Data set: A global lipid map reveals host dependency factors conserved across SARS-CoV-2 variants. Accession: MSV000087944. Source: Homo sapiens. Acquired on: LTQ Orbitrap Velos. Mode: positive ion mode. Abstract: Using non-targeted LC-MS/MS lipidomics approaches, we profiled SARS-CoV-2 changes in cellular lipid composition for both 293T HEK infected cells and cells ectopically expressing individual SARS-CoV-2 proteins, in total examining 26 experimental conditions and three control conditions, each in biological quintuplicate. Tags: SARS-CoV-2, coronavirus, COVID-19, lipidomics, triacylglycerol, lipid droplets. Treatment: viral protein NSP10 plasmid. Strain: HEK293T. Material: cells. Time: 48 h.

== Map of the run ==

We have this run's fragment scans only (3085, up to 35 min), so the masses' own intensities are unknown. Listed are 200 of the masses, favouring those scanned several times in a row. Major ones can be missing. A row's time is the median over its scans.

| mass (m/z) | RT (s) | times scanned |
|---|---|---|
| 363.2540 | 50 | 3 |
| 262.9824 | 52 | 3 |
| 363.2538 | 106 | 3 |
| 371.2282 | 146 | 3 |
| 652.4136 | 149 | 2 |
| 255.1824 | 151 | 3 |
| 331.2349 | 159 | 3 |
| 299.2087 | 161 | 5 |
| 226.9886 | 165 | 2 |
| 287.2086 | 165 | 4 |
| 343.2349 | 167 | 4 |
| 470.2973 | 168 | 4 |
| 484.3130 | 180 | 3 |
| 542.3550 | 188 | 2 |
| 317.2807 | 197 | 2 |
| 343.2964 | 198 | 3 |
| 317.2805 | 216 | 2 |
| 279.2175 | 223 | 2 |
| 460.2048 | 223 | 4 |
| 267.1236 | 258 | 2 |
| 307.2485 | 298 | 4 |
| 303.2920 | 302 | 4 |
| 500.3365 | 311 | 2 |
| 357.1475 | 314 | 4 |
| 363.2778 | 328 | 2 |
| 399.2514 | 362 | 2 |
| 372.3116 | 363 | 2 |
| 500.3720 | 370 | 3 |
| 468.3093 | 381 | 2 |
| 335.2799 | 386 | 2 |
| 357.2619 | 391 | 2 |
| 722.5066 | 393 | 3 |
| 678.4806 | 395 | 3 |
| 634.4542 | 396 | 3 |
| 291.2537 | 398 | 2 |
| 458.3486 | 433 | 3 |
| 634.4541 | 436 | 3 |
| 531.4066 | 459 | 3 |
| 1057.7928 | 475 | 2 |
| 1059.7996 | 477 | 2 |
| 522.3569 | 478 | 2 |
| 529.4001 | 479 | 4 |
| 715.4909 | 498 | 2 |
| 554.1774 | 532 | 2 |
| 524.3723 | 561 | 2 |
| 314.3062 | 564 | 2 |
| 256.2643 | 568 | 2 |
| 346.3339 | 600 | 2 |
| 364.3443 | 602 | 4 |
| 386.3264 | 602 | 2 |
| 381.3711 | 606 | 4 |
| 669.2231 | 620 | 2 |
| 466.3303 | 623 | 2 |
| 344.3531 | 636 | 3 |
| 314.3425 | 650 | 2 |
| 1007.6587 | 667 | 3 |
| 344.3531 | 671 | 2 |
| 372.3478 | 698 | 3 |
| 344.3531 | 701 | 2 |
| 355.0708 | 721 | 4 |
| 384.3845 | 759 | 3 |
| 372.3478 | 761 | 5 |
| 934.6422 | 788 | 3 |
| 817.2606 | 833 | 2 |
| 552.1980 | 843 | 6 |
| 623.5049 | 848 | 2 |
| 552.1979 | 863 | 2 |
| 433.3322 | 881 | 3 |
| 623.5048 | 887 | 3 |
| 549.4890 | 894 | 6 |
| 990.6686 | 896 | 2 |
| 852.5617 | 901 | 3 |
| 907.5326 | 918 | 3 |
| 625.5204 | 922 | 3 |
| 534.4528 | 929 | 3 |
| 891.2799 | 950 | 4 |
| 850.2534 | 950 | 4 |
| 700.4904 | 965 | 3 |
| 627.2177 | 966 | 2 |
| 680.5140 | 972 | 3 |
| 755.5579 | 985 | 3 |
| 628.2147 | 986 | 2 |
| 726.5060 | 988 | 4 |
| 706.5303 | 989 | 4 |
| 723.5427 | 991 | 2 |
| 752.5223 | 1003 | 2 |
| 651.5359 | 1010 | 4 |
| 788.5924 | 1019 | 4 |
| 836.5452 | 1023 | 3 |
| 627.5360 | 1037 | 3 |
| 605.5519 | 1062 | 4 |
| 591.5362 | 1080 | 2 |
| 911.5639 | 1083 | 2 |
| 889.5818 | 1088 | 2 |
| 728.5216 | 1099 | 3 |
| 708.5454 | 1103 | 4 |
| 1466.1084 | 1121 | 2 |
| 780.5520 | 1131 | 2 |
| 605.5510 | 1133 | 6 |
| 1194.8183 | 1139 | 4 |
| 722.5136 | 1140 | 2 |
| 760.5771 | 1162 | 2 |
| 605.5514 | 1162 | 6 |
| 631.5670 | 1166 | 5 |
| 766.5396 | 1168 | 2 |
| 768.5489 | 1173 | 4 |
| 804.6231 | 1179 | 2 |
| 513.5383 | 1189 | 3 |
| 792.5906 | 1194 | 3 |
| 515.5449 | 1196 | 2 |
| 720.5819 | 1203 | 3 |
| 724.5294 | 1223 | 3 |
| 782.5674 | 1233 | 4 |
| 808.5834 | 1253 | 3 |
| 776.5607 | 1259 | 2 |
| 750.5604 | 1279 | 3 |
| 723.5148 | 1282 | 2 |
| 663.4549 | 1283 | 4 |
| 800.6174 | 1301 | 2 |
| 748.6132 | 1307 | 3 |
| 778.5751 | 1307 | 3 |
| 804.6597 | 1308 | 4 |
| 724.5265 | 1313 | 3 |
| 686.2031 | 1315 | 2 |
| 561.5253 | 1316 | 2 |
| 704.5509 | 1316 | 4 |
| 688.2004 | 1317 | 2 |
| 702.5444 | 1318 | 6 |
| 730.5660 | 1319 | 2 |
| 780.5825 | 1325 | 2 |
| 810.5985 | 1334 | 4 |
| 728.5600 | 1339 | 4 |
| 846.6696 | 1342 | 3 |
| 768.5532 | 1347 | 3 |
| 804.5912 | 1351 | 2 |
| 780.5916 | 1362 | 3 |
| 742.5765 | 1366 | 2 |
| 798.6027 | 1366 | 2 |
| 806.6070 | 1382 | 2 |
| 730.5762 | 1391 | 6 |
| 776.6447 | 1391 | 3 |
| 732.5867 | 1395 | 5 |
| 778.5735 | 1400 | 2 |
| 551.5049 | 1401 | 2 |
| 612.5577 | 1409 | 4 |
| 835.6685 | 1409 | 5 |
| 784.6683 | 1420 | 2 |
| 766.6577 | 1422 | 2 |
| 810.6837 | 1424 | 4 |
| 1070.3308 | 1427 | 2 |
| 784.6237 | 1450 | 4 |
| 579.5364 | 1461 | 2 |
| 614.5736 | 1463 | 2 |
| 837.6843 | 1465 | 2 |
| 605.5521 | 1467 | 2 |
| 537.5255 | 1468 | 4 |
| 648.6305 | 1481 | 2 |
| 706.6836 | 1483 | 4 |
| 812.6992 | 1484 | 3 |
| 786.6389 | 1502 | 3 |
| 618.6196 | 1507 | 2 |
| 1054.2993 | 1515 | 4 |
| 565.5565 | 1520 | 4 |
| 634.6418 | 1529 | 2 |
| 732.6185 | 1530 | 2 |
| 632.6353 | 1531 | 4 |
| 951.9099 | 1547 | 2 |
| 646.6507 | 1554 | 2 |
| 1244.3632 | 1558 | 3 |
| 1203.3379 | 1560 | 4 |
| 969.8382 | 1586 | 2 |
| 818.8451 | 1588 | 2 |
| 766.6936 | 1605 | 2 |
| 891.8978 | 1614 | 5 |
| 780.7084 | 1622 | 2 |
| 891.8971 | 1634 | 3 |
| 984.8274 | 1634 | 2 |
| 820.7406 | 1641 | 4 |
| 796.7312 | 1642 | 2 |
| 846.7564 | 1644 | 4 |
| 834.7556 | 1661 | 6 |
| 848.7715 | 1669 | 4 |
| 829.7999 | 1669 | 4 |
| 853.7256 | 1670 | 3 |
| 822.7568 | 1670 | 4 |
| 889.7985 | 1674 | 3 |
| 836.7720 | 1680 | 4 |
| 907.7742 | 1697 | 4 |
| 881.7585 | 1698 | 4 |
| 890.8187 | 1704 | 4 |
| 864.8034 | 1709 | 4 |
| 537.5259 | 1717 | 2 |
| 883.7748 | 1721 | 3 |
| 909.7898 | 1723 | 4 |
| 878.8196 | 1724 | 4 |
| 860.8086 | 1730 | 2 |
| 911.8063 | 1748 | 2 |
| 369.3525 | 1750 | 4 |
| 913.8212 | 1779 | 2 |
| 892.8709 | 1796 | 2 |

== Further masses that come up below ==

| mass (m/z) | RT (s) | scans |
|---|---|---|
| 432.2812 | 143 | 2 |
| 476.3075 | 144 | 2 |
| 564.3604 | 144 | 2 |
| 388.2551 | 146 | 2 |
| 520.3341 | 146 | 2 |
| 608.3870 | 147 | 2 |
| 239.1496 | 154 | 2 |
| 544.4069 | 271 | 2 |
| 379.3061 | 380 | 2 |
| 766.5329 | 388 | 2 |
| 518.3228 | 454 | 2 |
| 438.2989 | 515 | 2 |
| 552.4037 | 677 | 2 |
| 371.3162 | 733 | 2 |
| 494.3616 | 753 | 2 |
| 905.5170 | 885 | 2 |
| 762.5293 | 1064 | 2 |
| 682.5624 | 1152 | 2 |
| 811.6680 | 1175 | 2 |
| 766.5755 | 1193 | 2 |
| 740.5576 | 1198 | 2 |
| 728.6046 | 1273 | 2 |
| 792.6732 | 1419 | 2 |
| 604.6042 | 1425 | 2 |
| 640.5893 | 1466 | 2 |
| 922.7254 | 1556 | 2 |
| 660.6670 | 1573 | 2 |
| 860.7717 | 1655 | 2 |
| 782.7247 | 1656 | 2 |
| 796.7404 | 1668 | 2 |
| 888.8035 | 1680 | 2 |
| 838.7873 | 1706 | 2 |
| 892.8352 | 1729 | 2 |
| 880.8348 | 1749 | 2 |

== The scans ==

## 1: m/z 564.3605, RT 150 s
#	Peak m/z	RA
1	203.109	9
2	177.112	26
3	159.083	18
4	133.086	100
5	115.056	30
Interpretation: [M+NH4]+ of C24H50O13, probably dodecaethylene glycol, OCCOCCOCCOCCOCCOCCOCCOCCOCCOCCOCCOCCO. (p = 0.75). Likely class: Organooxygen compounds.
Chance of each structure for C24H50O13 [M+NH4]+:
dodecaethylene glycol, OCCOCCOCCOCCOCCOCCOCCOCCOCCOCCOCCOCCO, p=75%
not listed, p=25%
Peaks:
133.086 = C6H13O3+ from *CCOCCOCCO
177.112 = C8H17O4+ from *CCOCCOCCOCCO

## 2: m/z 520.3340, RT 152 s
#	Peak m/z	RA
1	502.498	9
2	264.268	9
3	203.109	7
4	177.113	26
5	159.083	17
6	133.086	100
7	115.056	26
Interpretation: [M+NH4]+ of C22H46O12, probably undecaethylene glycol, OCCOCCOCCOCCOCCOCCOCCOCCOCCOCCOCCO. (p = 0.80). Likely class: Organooxygen compounds.
Chance of each structure for C22H46O12 [M+NH4]+:
undecaethylene glycol, OCCOCCOCCOCCOCCOCCOCCOCCOCCOCCOCCO, p=80%
not listed, p=20%
Peaks:
133.086 = C6H13O3+ from *CCOCCOCCO
177.113 = C8H17O4+ from *CCOCCOCCOCCO
264.268 = C18H34N+

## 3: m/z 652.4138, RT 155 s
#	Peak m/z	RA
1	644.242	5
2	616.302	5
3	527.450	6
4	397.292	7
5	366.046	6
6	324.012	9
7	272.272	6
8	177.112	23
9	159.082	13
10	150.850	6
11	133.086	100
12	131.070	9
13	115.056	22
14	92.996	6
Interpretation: [M+NH4]+ of C28H58O15, probably HO-PEG14-OH, OCCOCCOCCOCCOCCOCCOCCOCCOCCOCCOCCOCCOCCOCCO. A better scan would help confirm this. (p = 0.72).
Chance of each structure for C28H58O15 [M+NH4]+:
HO-PEG14-OH, OCCOCCOCCOCCOCCOCCOCCOCCOCCOCCOCCOCCOCCOCCO, p=72%
not listed, p=28%
Peaks:
131.070 = C6H11O3+
133.086 = C6H13O3+ from *CCOCCOCCO
177.112 = C8H17O4+ from *CCOCCOCCOCCO

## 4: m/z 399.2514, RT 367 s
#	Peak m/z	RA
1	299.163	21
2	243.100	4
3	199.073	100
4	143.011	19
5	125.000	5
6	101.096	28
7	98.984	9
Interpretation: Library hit: Tri(butoxyethyl)phosphate; C18H39O7P; [M+H]+; CCCCOCCOP(=O)(OCCOCCCC)OCCOCCCC. Regioisomers cannot be ruled out by MS2.
Peaks:
98.984 = H4O4P+
101.096 = C6H13O+ from *CCOCCCC
125.000 = C2H6O4P+
143.011 = C2H8O5P+
199.073 = C6H16O5P+
243.100 = C8H20O6P+
299.163 = C12H28O6P+ from *OP(=O)(OCCOCCCC)OCCOCCCC

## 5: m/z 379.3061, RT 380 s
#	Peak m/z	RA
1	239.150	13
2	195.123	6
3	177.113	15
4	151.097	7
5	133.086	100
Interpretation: Tentatively 2-[2-[2-[2-(2-decoxyethoxy)ethoxy]ethoxy]ethoxy]ethanol, CCCCCCCCCCOCCOCCOCCOCCOCCO or a related isomer (C20H42O6, [M+H]+). (p = 0.59). Likely class: Organooxygen compounds.
Peaks:
133.086 = C6H13O3+
151.097 = C6H15O4+
177.113 = C8H17O4+
195.123 = C8H19O5+
239.150 = C10H23O6+

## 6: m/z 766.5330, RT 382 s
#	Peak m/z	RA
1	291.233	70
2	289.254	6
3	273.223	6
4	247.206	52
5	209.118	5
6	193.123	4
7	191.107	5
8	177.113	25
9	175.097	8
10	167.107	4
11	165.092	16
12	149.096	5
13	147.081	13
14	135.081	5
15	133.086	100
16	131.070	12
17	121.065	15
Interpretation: Tentatively CCCCCCCCCc1ccc(OCCOCCOCCOCCOCCOCCOCCOCCOCCOCCOCCOCCO)cc1 or a related isomer (C39H72O13, [M+NH4]+). (p = 0.53).
Chance of each structure for C39H72O13 [M+NH4]+:
CCCCCCCCCc1ccc(OCCOCCOCCOCCOCCOCCOCCOCCOCCOCCOCCOCCO)cc1, p=36%
CCC(C)CCC(CC)c1ccc(OCCOCCOCCOCCOCCOCCOCCOCCOCCOCCOCCOCCO)cc1, p=4%
CCCCCCC(C)(C)c1ccc(OCCOCCOCCOCCOCCOCCOCCOCCOCCOCCOCCOCCO)cc1, p=3%
not listed, p=57%
Peaks:
121.065 = C8H9O+
131.070 = C6H11O3+
133.086 = C6H13O3+
135.081 = C9H11O+
147.081 = C10H11O+
149.096 = C10H13O+
165.092 = C10H13O2+
167.107 = C10H15O2+
175.097 = C8H15O4+
177.113 = C8H17O4+
191.107 = C12H15O2+
193.123 = C12H17O2+
209.118 = C12H17O3+
247.206 = C17H27O+
273.223 = C19H29O+
289.254 = C20H33O+
291.233 = C19H31O2+

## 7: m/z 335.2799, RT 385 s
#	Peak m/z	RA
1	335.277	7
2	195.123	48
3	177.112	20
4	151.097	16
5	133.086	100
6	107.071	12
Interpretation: Tentatively 2-[2-[2-(2-decoxyethoxy)ethoxy]ethoxy]ethanol, CCCCCCCCCCOCCOCCOCCOCCO or a related isomer (C18H38O5, [M+H]+). (p = 0.63). Likely class: Organooxygen compounds.
Peaks:
107.071 = C4H11O3+
151.097 = C6H15O4+
195.123 = C8H19O5+
335.277 = C18H39O5+ (precursor)

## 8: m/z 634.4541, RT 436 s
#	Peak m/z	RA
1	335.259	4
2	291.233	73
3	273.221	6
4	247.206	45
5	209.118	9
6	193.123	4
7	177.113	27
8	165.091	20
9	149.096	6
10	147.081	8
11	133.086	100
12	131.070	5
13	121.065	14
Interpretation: Nonoxynol-9, CCCCCCCCCc1ccc(OCCOCCOCCOCCOCCOCCOCCOCCOCCO)cc1 or a close isomer (C33H60O10, [M+NH4]+). (p = 1.00). Likely class: Phenol ethers.
Chance of each structure for C33H60O10 [M+NH4]+:
Nonoxynol-9, CCCCCCCCCc1ccc(OCCOCCOCCOCCOCCOCCOCCOCCOCCO)cc1, p=38%
CCC(C)CC(C)(CC)c1ccc(OCCOCCOCCOCCOCCOCCOCCOCCOCCO)cc1, p=6%
CCC(C)CCC(CC)c1ccc(OCCOCCOCCOCCOCCOCCOCCOCCOCCO)cc1, p=5%
CCCCCCC(C)(C)c1ccc(OCCOCCOCCOCCOCCOCCOCCOCCOCCO)cc1, p=4%
not listed, p=47%
Peaks:
121.065 = C8H9O+
131.070 = C6H11O3+
133.086 = C6H13O3+
147.081 = C10H11O+
149.096 = C10H13O+
165.091 = C10H13O2+
177.113 = C8H17O4+
193.123 = C12H17O2+
209.118 = C12H17O3+
247.206 = C17H27O+
291.233 = C19H31O2+
335.259 = C21H35O3+

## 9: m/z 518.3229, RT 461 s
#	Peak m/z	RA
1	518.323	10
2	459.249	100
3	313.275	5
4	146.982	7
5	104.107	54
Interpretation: Likely the lipid LPC 16:0 (C24H50NO7P, [M+Na]+). (p = 0.73).
Peaks:
104.107 = C5H14NO+
146.982 = C2H5NaO4P+
313.275 = C19H37O3+
459.249 = C21H41NaO7P+ loss of C3H9N
518.323 = C24H50NNaO7P+ (precursor)

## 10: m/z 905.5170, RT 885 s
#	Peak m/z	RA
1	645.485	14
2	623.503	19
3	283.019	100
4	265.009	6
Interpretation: [M+Na]+ of PI 38:6, C47H79O13P. (p = 0.97).
Peaks:
265.009 = C6H11NaO8P+
283.019 = C6H13NaO9P+

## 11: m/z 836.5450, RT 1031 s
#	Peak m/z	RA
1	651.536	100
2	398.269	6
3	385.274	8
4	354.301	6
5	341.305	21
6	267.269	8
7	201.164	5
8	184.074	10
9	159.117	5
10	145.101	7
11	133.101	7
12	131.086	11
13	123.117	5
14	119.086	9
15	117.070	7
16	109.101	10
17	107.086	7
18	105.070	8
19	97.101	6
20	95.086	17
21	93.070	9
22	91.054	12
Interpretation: phosphatidylserine; PS 40:6; C46H78NO10P; [M+H]+.
Peaks:
91.054 = C7H7+
93.070 = C7H9+
95.086 = C7H11+
97.101 = C7H13+
105.070 = C8H9+
107.086 = C8H11+
109.101 = C8H13+
117.070 = C9H9+
119.086 = C9H11+
123.117 = C9H15+
131.086 = C10H11+
133.101 = C10H13+
145.101 = C11H13+
159.117 = C12H15+
201.164 = C15H21+
267.269 = C18H35O+
341.305 = C21H41O3+
354.301 = C21H40NO3+
385.274 = C25H37O3+
398.269 = C25H36NO3+

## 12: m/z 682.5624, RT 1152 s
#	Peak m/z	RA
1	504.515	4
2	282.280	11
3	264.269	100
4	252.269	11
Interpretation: Likely the lipid HexCer 34:1;O2 (C40H77NO8, [M+H-H2O]+). (p = 0.81).
Peaks:
252.269 = C17H34N+
264.269 = C18H34N+
282.280 = C18H36NO+
504.515 = C34H66NO+

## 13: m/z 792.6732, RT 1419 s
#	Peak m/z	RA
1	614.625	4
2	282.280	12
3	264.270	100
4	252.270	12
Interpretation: Likely the lipid HexCer 42:2;O2 (C48H91NO8, [M+H-H2O]+). (p = 0.82).
Peaks:
252.270 = C17H34N+
264.270 = C18H34N+
282.280 = C18H36NO+
614.625 = C42H80NO+

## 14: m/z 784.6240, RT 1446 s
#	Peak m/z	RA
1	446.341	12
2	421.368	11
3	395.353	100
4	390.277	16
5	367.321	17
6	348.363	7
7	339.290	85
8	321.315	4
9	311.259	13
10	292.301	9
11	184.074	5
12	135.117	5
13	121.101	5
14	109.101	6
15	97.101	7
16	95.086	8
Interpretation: [M+H]+ of PE O-40:3, C45H86NO7P. (p = 0.99).
Peaks:
95.086 = C7H11+
97.101 = C7H13+
109.101 = C8H13+
121.101 = C9H13+
135.117 = C10H15+
184.074 = C5H15NO4P+
292.301 = C20H38N+
311.259 = C19H35O3+
321.315 = C22H41O+
339.290 = C21H39O3+
348.363 = C24H46N+
367.321 = C23H43O3+
390.277 = C20H41NO4P+
395.353 = C25H47O3+
421.368 = C27H49O3+
446.341 = C24H49NO4P+

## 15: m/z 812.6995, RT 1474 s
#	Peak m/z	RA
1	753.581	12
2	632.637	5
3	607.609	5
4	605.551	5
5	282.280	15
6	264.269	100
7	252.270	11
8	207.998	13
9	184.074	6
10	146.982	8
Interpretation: [M+H]+ of HexCer 18:1;O2/24:0, C48H93NO8 (rule-based lipid annotation).
Peaks:
252.270 = C17H34N+
264.269 = C18H34N+
282.280 = C18H36NO+
605.551 = C39H73O4+
632.637 = C42H82NO2+

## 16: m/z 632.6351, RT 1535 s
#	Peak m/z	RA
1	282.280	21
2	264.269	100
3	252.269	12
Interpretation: Fragments are those of a ceramide. Mass fits Cer 18:1;O2/24:0, C42H83NO3, as [M+H-H2O]+. Double-bond positions are not determined.
Peaks:
252.269 = C17H34N+
264.269 = C18H34N+
282.280 = C18H36NO+

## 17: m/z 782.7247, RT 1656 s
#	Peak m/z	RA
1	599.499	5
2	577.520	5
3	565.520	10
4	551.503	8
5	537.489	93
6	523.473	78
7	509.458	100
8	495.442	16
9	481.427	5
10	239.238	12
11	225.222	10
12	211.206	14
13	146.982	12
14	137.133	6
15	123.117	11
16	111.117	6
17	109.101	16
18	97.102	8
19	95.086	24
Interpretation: [M+NH4]+ of TG 45:0, C48H92O6 (rule-based lipid annotation).
Peaks:
95.086 = C7H11+
97.102 = C7H13+
109.101 = C8H13+
111.117 = C8H15+
123.117 = C9H15+
137.133 = C10H17+
211.206 = C14H27O+
225.222 = C15H29O+
239.238 = C16H31O+
481.427 = C30H57O4+
495.442 = C31H59O4+
509.458 = C32H61O4+
523.473 = C33H63O4+
537.489 = C34H65O4+
551.503 = C35H67O4+
565.520 = C36H69O4+

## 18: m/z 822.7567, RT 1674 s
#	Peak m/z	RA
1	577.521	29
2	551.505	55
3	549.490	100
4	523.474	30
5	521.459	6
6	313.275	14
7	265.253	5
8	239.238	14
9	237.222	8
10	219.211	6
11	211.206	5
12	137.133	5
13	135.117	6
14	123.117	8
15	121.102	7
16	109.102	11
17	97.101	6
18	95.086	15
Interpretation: Level 3: TG 48:1 | C51H96O6 | [M+NH4]+. Only the total of carbons and double bonds is known.
Peaks:
95.086 = C7H11+
97.101 = C7H13+
109.102 = C8H13+
121.102 = C9H13+
123.117 = C9H15+
135.117 = C10H15+
137.133 = C10H17+
211.206 = C14H27O+
219.211 = C16H27+
237.222 = C16H29O+
239.238 = C16H31O+
265.253 = C18H33O+
313.275 = C19H37O3+
521.459 = C33H61O4+
523.474 = C33H63O4+
549.490 = C35H65O4+
551.505 = C35H67O4+
577.521 = C37H69O4+

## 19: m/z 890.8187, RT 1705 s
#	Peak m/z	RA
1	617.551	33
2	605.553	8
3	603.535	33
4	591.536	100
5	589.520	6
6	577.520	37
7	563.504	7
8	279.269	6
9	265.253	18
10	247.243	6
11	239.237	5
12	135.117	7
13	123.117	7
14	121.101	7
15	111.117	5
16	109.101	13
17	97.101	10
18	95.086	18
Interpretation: [M+NH4]+ of TG 53:2, C56H104O6 (rule-based lipid annotation). Only the total of carbons and double bonds is known.
Peaks:
95.086 = C7H11+
97.101 = C7H13+
109.101 = C8H13+
111.117 = C8H15+
121.101 = C9H13+
123.117 = C9H15+
135.117 = C10H15+
239.237 = C16H31O+
247.243 = C18H31+
265.253 = C18H33O+
279.269 = C19H35O+
563.504 = C36H67O4+
577.520 = C37H69O4+
589.520 = C38H69O4+
591.536 = C38H71O4+
603.535 = C39H71O4+
605.553 = C39H73O4+
617.551 = C40H73O4+

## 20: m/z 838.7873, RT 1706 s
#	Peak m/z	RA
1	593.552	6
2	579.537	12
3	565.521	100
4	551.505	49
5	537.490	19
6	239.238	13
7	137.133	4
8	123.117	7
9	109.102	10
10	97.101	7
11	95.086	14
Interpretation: Lipid: TG 49:0 (C52H100O6, [M+NH4]+).
Peaks:
95.086 = C7H11+
97.101 = C7H13+
109.102 = C8H13+
123.117 = C9H15+
137.133 = C10H17+
239.238 = C16H31O+
537.490 = C34H65O4+
551.505 = C35H67O4+
565.521 = C36H69O4+
579.537 = C37H71O4+
593.552 = C38H73O4+

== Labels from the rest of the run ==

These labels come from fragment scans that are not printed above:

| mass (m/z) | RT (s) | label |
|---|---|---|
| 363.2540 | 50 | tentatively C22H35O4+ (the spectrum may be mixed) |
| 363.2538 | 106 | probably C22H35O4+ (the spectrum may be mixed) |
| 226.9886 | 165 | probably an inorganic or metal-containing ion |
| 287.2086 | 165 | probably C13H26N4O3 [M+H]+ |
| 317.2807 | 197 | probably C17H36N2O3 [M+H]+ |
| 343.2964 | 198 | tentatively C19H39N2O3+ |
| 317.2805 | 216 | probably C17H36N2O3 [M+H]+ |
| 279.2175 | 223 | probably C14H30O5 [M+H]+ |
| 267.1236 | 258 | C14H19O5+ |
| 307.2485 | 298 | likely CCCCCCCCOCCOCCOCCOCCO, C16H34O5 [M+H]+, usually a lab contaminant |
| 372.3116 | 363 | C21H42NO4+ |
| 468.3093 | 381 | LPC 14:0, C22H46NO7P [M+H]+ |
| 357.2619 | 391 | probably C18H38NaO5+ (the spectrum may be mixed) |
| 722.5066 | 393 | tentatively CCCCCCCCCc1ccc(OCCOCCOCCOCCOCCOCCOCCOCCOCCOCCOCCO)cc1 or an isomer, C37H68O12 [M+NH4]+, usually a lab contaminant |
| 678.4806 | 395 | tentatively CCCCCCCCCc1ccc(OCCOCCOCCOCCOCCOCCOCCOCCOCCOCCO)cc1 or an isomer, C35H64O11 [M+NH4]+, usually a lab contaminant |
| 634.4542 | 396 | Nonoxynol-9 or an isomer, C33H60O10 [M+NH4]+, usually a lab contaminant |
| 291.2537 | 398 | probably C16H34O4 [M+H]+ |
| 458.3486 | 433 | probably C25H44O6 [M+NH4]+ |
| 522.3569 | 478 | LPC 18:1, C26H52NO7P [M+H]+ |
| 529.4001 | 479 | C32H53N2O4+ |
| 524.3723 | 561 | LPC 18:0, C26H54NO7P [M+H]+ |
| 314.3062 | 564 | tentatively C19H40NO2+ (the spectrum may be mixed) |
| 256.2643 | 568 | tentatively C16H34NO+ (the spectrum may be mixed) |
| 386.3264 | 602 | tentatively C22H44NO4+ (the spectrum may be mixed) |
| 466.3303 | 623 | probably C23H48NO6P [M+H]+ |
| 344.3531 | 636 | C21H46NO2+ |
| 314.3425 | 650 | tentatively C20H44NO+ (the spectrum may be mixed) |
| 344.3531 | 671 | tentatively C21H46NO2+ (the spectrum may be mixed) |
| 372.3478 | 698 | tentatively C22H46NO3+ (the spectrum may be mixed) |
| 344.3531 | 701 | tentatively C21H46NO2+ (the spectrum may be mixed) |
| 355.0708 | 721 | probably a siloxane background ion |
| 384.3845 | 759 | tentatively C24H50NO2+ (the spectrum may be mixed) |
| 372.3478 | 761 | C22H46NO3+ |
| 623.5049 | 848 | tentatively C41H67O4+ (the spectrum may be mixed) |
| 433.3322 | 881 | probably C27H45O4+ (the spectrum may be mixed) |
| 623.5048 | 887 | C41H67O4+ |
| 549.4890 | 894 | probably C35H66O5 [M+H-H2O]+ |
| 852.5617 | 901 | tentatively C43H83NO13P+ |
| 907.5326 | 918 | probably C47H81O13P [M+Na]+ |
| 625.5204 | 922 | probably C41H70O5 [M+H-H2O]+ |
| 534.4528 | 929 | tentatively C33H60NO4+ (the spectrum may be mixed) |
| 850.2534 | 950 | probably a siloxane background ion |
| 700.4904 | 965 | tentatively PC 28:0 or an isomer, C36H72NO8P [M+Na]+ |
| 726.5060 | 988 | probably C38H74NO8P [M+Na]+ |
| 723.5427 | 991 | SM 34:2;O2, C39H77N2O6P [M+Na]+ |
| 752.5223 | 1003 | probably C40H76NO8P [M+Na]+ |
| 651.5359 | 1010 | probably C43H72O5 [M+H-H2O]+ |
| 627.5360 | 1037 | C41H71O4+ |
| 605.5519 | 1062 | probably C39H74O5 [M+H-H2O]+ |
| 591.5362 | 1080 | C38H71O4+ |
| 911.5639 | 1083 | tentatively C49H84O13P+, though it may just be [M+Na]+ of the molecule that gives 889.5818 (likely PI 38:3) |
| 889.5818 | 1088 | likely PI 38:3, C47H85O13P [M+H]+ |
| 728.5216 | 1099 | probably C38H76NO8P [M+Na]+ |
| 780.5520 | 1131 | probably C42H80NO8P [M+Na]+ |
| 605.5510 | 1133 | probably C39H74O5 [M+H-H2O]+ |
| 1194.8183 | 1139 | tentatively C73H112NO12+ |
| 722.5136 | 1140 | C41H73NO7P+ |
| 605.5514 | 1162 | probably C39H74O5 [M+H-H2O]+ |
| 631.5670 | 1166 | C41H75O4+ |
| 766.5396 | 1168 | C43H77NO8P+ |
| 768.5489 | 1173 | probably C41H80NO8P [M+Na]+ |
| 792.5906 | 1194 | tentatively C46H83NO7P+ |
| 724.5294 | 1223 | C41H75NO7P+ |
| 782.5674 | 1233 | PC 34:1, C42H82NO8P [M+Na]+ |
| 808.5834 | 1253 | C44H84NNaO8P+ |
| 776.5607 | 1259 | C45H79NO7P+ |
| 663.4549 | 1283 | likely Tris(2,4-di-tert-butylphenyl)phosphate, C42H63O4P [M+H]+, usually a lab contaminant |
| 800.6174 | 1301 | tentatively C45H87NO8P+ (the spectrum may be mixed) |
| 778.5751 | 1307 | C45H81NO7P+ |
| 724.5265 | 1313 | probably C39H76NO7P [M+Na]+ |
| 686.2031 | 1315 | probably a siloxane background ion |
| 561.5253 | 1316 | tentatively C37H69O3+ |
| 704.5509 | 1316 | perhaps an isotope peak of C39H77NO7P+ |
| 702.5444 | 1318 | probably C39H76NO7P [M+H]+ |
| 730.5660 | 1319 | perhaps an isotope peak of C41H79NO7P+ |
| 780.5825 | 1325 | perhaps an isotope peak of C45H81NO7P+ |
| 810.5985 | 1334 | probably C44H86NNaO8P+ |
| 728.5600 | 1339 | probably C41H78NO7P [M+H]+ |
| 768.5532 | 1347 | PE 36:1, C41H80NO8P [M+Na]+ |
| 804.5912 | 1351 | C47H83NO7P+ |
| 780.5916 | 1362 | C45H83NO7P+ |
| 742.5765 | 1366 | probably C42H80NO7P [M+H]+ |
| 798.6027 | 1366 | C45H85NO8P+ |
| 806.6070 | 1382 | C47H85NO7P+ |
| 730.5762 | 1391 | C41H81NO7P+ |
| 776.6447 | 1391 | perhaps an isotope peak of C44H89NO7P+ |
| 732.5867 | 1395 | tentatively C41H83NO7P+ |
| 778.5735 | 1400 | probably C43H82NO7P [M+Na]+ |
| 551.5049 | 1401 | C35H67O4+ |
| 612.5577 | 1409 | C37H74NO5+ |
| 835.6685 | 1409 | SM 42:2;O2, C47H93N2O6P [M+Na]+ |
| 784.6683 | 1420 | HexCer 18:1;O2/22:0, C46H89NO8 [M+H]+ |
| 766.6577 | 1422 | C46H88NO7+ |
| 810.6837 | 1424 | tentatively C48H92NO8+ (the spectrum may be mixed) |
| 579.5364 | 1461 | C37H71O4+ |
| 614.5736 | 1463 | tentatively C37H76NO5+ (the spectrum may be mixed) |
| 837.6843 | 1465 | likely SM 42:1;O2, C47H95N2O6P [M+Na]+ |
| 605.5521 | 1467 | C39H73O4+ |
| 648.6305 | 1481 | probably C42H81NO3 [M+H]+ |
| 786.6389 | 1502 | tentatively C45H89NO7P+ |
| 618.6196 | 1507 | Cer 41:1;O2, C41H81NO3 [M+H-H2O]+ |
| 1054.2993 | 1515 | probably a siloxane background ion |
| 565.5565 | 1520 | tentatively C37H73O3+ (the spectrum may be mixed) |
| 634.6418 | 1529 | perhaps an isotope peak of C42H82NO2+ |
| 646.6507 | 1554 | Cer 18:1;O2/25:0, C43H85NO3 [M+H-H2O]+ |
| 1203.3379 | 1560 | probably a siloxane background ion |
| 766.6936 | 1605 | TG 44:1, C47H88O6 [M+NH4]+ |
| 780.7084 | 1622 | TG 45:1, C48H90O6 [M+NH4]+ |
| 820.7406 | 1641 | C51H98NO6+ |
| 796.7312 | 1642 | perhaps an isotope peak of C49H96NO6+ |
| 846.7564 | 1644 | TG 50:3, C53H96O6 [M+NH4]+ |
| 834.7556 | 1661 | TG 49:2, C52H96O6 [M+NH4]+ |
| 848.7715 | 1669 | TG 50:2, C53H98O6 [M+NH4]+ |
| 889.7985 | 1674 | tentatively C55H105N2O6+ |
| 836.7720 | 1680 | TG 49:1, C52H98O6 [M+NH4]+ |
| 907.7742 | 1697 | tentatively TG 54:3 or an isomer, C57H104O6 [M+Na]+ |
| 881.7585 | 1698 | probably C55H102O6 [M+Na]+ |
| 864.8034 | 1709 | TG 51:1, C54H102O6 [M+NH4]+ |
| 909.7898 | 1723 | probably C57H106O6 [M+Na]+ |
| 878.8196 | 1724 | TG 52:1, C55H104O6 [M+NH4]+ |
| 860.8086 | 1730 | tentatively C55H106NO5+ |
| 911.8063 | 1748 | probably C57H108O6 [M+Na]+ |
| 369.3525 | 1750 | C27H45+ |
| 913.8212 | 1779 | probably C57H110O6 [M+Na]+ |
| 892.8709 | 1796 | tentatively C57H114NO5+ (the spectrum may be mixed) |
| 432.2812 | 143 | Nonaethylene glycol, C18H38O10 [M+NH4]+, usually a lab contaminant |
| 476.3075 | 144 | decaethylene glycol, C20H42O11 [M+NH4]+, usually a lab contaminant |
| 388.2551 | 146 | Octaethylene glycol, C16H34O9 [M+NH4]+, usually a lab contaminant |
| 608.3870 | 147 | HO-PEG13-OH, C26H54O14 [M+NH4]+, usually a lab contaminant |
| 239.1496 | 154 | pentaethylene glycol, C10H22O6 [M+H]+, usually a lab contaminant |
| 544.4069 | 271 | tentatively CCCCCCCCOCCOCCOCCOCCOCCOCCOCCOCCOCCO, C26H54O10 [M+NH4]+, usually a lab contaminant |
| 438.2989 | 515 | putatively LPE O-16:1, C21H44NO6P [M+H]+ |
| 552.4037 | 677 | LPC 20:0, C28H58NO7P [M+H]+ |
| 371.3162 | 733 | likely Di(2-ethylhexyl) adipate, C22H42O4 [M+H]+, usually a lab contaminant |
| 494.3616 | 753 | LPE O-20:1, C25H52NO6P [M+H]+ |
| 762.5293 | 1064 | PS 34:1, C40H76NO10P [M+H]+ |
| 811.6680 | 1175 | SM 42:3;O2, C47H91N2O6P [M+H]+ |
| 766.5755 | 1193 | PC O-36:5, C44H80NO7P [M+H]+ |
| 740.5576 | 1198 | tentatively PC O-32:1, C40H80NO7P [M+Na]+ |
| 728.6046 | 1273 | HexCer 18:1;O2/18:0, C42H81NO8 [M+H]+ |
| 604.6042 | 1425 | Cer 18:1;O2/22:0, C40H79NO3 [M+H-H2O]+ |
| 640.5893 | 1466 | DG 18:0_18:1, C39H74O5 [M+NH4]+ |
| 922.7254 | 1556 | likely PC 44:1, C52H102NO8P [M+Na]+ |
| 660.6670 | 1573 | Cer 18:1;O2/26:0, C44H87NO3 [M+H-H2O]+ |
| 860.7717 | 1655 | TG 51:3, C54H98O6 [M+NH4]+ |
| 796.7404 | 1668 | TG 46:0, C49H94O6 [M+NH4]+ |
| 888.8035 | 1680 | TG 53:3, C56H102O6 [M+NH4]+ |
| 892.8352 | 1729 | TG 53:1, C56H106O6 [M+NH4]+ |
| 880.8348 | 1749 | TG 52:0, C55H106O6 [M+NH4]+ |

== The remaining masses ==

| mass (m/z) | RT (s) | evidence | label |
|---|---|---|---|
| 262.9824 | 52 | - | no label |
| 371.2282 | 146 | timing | probably [M+H]+ of the molecule that gives 388.2551 (Octaethylene glycol), usually a lab contaminant |
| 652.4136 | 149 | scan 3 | likely HO-PEG14-OH, C28H58O15 [M+NH4]+, usually a lab contaminant |
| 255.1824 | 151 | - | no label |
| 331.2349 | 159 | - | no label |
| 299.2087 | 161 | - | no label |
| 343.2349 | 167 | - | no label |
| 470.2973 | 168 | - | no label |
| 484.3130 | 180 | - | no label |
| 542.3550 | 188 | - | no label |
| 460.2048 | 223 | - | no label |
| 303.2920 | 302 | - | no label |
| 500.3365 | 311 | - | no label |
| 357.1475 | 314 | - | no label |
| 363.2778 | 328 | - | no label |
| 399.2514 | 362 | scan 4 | putatively Tri(butoxyethyl)phosphate, C18H39O7P [M+H]+, usually a lab contaminant |
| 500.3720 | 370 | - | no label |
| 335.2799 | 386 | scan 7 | tentatively 2-[2-[2-(2-decoxyethoxy)ethoxy]ethoxy]ethanol or an isomer, C18H38O5 [M+H]+, usually a lab contaminant |
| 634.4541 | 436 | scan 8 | Nonoxynol-9 or an isomer, C33H60O10 [M+NH4]+, usually a lab contaminant |
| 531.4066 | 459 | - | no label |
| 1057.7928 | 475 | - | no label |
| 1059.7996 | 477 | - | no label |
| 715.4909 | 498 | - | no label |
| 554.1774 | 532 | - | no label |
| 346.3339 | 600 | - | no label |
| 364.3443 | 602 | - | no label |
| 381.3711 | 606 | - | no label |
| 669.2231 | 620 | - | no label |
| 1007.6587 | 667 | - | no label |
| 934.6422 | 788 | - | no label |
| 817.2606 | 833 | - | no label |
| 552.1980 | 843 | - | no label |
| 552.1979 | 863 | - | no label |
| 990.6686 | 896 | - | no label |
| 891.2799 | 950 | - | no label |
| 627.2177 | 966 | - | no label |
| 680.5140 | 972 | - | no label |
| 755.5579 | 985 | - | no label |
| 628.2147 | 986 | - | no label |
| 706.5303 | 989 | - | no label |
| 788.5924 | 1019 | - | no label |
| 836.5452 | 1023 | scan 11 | PS 40:6, C46H78NO10P [M+H]+ |
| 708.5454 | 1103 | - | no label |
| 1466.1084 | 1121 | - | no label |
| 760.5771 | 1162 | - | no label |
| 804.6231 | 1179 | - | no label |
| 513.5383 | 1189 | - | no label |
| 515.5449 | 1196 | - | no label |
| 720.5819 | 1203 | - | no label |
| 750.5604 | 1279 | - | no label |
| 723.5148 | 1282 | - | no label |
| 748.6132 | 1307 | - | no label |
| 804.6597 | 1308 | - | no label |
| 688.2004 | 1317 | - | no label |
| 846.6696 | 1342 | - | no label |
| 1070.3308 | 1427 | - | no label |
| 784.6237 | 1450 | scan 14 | PE O-40:3, C45H86NO7P [M+H]+ |
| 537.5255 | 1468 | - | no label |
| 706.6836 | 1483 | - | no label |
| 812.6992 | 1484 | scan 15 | HexCer 18:1;O2/24:0, C48H93NO8 [M+H]+ |
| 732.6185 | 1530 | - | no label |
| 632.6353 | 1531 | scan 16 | Cer 18:1;O2/24:0, C42H83NO3 [M+H-H2O]+ |
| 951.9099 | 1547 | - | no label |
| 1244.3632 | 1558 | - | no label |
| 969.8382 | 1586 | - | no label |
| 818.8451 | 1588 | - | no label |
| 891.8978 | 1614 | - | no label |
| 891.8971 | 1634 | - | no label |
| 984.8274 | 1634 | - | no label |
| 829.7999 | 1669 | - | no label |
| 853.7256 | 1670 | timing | probably [M+Na]+ of the molecule that gives 848.7715 (TG 50:2) |
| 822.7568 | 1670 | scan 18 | TG 48:1, C51H96O6 [M+NH4]+ |
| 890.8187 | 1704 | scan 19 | TG 53:2, C56H104O6 [M+NH4]+ |
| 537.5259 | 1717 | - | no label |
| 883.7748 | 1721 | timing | probably [M+Na]+ of the molecule that gives 878.8196 (TG 52:1) |
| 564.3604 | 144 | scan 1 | likely dodecaethylene glycol, C24H50O13 [M+NH4]+, usually a lab contaminant |
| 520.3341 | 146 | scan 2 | likely undecaethylene glycol, C22H46O12 [M+NH4]+, usually a lab contaminant |
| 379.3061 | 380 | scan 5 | tentatively 2-[2-[2-[2-(2-decoxyethoxy)ethoxy]ethoxy]ethoxy]ethanol or an isomer, C20H42O6 [M+H]+, usually a lab contaminant |
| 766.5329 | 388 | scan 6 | tentatively CCCCCCCCCc1ccc(OCCOCCOCCOCCOCCOCCOCCOCCOCCOCCOCCOCCO)cc1 or an isomer, C39H72O13 [M+NH4]+, usually a lab contaminant |
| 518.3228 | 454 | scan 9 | likely LPC 16:0, C24H50NO7P [M+Na]+ |
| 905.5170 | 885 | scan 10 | PI 38:6, C47H79O13P [M+Na]+ |
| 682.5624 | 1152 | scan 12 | likely HexCer 34:1;O2, C40H77NO8 [M+H-H2O]+ |
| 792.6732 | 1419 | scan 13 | likely HexCer 42:2;O2, C48H91NO8 [M+H-H2O]+ |
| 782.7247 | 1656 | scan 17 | TG 45:0, C48H92O6 [M+NH4]+ |
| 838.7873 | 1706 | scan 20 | TG 49:0, C52H100O6 [M+NH4]+ |

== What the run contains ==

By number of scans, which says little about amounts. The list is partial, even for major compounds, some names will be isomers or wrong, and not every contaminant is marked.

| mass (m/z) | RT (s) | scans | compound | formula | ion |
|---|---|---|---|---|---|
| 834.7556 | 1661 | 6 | TG 49:2 | C52H96O6 | [M+NH4]+ |
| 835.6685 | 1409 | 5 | SM 42:2;O2 | C47H93N2O6P | [M+Na]+ |
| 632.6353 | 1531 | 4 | Cer 18:1;O2/24:0 | C42H83NO3 | [M+H-H2O]+ |
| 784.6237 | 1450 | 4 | PE O-40:3 | C45H86NO7P | [M+H]+ |
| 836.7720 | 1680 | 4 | TG 49:1 | C52H98O6 | [M+NH4]+ |
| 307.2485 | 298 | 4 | likely CCCCCCCCOCCOCCOCCOCCO, usually a lab contaminant | C16H34O5 | [M+H]+ |
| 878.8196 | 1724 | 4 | TG 52:1 | C55H104O6 | [M+NH4]+ |
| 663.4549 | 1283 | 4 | likely Tris(2,4-di-tert-butylphenyl)phosphate, usually a lab contaminant | C42H63O4P | [M+H]+ |
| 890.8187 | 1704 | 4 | TG 53:2 | C56H104O6 | [M+NH4]+ |
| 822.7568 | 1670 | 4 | TG 48:1 | C51H96O6 | [M+NH4]+ |
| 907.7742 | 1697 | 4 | tentatively TG 54:3 or an isomer | C57H104O6 | [M+Na]+ |
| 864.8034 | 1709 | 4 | TG 51:1 | C54H102O6 | [M+NH4]+ |
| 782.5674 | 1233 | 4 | PC 34:1 | C42H82NO8P | [M+Na]+ |
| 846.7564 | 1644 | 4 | TG 50:3 | C53H96O6 | [M+NH4]+ |
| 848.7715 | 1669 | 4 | TG 50:2 | C53H98O6 | [M+NH4]+ |
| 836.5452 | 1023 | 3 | PS 40:6 | C46H78NO10P | [M+H]+ |
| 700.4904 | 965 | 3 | tentatively PC 28:0 or an isomer | C36H72NO8P | [M+Na]+ |
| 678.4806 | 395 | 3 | tentatively CCCCCCCCCc1ccc(OCCOCCOCCOCCOCCOCCOCCOCCOCCOCCO)cc1 or an isomer, usually a lab contaminant | C35H64O11 | [M+NH4]+ |
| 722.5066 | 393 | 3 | tentatively CCCCCCCCCc1ccc(OCCOCCOCCOCCOCCOCCOCCOCCOCCOCCOCCO)cc1 or an isomer, usually a lab contaminant | C37H68O12 | [M+NH4]+ |
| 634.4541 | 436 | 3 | Nonoxynol-9 or an isomer, usually a lab contaminant | C33H60O10 | [M+NH4]+ |
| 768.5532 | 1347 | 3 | PE 36:1 | C41H80NO8P | [M+Na]+ |
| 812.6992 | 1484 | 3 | HexCer 18:1;O2/24:0 | C48H93NO8 | [M+H]+ |
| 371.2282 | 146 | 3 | Octaethylene glycol, usually a lab contaminant | C16H34O9 | probably [M+H]+ |
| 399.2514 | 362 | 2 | putatively Tri(butoxyethyl)phosphate, usually a lab contaminant | C18H39O7P | [M+H]+ |
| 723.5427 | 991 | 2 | SM 34:2;O2 | C39H77N2O6P | [M+Na]+ |
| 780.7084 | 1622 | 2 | TG 45:1 | C48H90O6 | [M+NH4]+ |
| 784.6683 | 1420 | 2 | HexCer 18:1;O2/22:0 | C46H89NO8 | [M+H]+ |
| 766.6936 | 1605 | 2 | TG 44:1 | C47H88O6 | [M+NH4]+ |
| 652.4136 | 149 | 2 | likely HO-PEG14-OH, usually a lab contaminant | C28H58O15 | [M+NH4]+ |
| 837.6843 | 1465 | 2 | likely SM 42:1;O2 | C47H95N2O6P | [M+Na]+ |
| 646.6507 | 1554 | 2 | Cer 18:1;O2/25:0 | C43H85NO3 | [M+H-H2O]+ |
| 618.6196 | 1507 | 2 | Cer 41:1;O2 | C41H81NO3 | [M+H-H2O]+ |
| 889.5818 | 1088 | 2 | likely PI 38:3 | C47H85O13P | [M+H]+ |
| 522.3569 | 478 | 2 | LPC 18:1 | C26H52NO7P | [M+H]+ |
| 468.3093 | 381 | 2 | LPC 14:0 | C22H46NO7P | [M+H]+ |
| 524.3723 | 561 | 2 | LPC 18:0 | C26H54NO7P | [M+H]+ |
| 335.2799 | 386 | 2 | tentatively 2-[2-[2-(2-decoxyethoxy)ethoxy]ethoxy]ethanol or an isomer, usually a lab contaminant | C18H38O5 | [M+H]+ |
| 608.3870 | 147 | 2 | HO-PEG13-OH, usually a lab contaminant | C26H54O14 | [M+NH4]+ |
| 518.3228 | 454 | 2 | likely LPC 16:0 | C24H50NO7P | [M+Na]+ |
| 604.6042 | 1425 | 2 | Cer 18:1;O2/22:0 | C40H79NO3 | [M+H-H2O]+ |
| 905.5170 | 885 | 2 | PI 38:6 | C47H79O13P | [M+Na]+ |
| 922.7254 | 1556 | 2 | likely PC 44:1 | C52H102NO8P | [M+Na]+ |
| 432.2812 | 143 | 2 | Nonaethylene glycol, usually a lab contaminant | C18H38O10 | [M+NH4]+ |
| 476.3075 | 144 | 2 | decaethylene glycol, usually a lab contaminant | C20H42O11 | [M+NH4]+ |
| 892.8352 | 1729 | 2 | TG 53:1 | C56H106O6 | [M+NH4]+ |
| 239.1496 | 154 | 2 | pentaethylene glycol, usually a lab contaminant | C10H22O6 | [M+H]+ |
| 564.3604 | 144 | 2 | likely dodecaethylene glycol, usually a lab contaminant | C24H50O13 | [M+NH4]+ |
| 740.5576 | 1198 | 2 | tentatively PC O-32:1 | C40H80NO7P | [M+Na]+ |
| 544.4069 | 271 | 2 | tentatively CCCCCCCCOCCOCCOCCOCCOCCOCCOCCOCCOCCO, usually a lab contaminant | C26H54O10 | [M+NH4]+ |
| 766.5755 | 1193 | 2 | PC O-36:5 | C44H80NO7P | [M+H]+ |
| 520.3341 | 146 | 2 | likely undecaethylene glycol, usually a lab contaminant | C22H46O12 | [M+NH4]+ |
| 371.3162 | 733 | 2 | likely Di(2-ethylhexyl) adipate, usually a lab contaminant | C22H42O4 | [M+H]+ |
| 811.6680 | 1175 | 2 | SM 42:3;O2 | C47H91N2O6P | [M+H]+ |
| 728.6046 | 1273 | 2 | HexCer 18:1;O2/18:0 | C42H81NO8 | [M+H]+ |
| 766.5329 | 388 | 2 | tentatively CCCCCCCCCc1ccc(OCCOCCOCCOCCOCCOCCOCCOCCOCCOCCOCCOCCO)cc1 or an isomer, usually a lab contaminant | C39H72O13 | [M+NH4]+ |
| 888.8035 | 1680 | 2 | TG 53:3 | C56H102O6 | [M+NH4]+ |
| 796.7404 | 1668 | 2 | TG 46:0 | C49H94O6 | [M+NH4]+ |
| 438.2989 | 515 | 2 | putatively LPE O-16:1 | C21H44NO6P | [M+H]+ |
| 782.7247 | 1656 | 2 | TG 45:0 | C48H92O6 | [M+NH4]+ |
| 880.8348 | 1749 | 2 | TG 52:0 | C55H106O6 | [M+NH4]+ |
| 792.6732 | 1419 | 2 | likely HexCer 42:2;O2 | C48H91NO8 | [M+H-H2O]+ |
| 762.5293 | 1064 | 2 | PS 34:1 | C40H76NO10P | [M+H]+ |
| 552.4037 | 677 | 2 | LPC 20:0 | C28H58NO7P | [M+H]+ |
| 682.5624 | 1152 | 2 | likely HexCer 34:1;O2 | C40H77NO8 | [M+H-H2O]+ |
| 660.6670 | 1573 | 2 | Cer 18:1;O2/26:0 | C44H87NO3 | [M+H-H2O]+ |
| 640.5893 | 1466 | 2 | DG 18:0_18:1 | C39H74O5 | [M+NH4]+ |
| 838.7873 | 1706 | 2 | TG 49:0 | C52H100O6 | [M+NH4]+ |
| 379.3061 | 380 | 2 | tentatively 2-[2-[2-[2-(2-decoxyethoxy)ethoxy]ethoxy]ethoxy]ethanol or an isomer, usually a lab contaminant | C20H42O6 | [M+H]+ |
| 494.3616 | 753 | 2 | LPE O-20:1 | C25H52NO6P | [M+H]+ |
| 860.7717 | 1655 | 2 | TG 51:3 | C54H98O6 | [M+NH4]+ |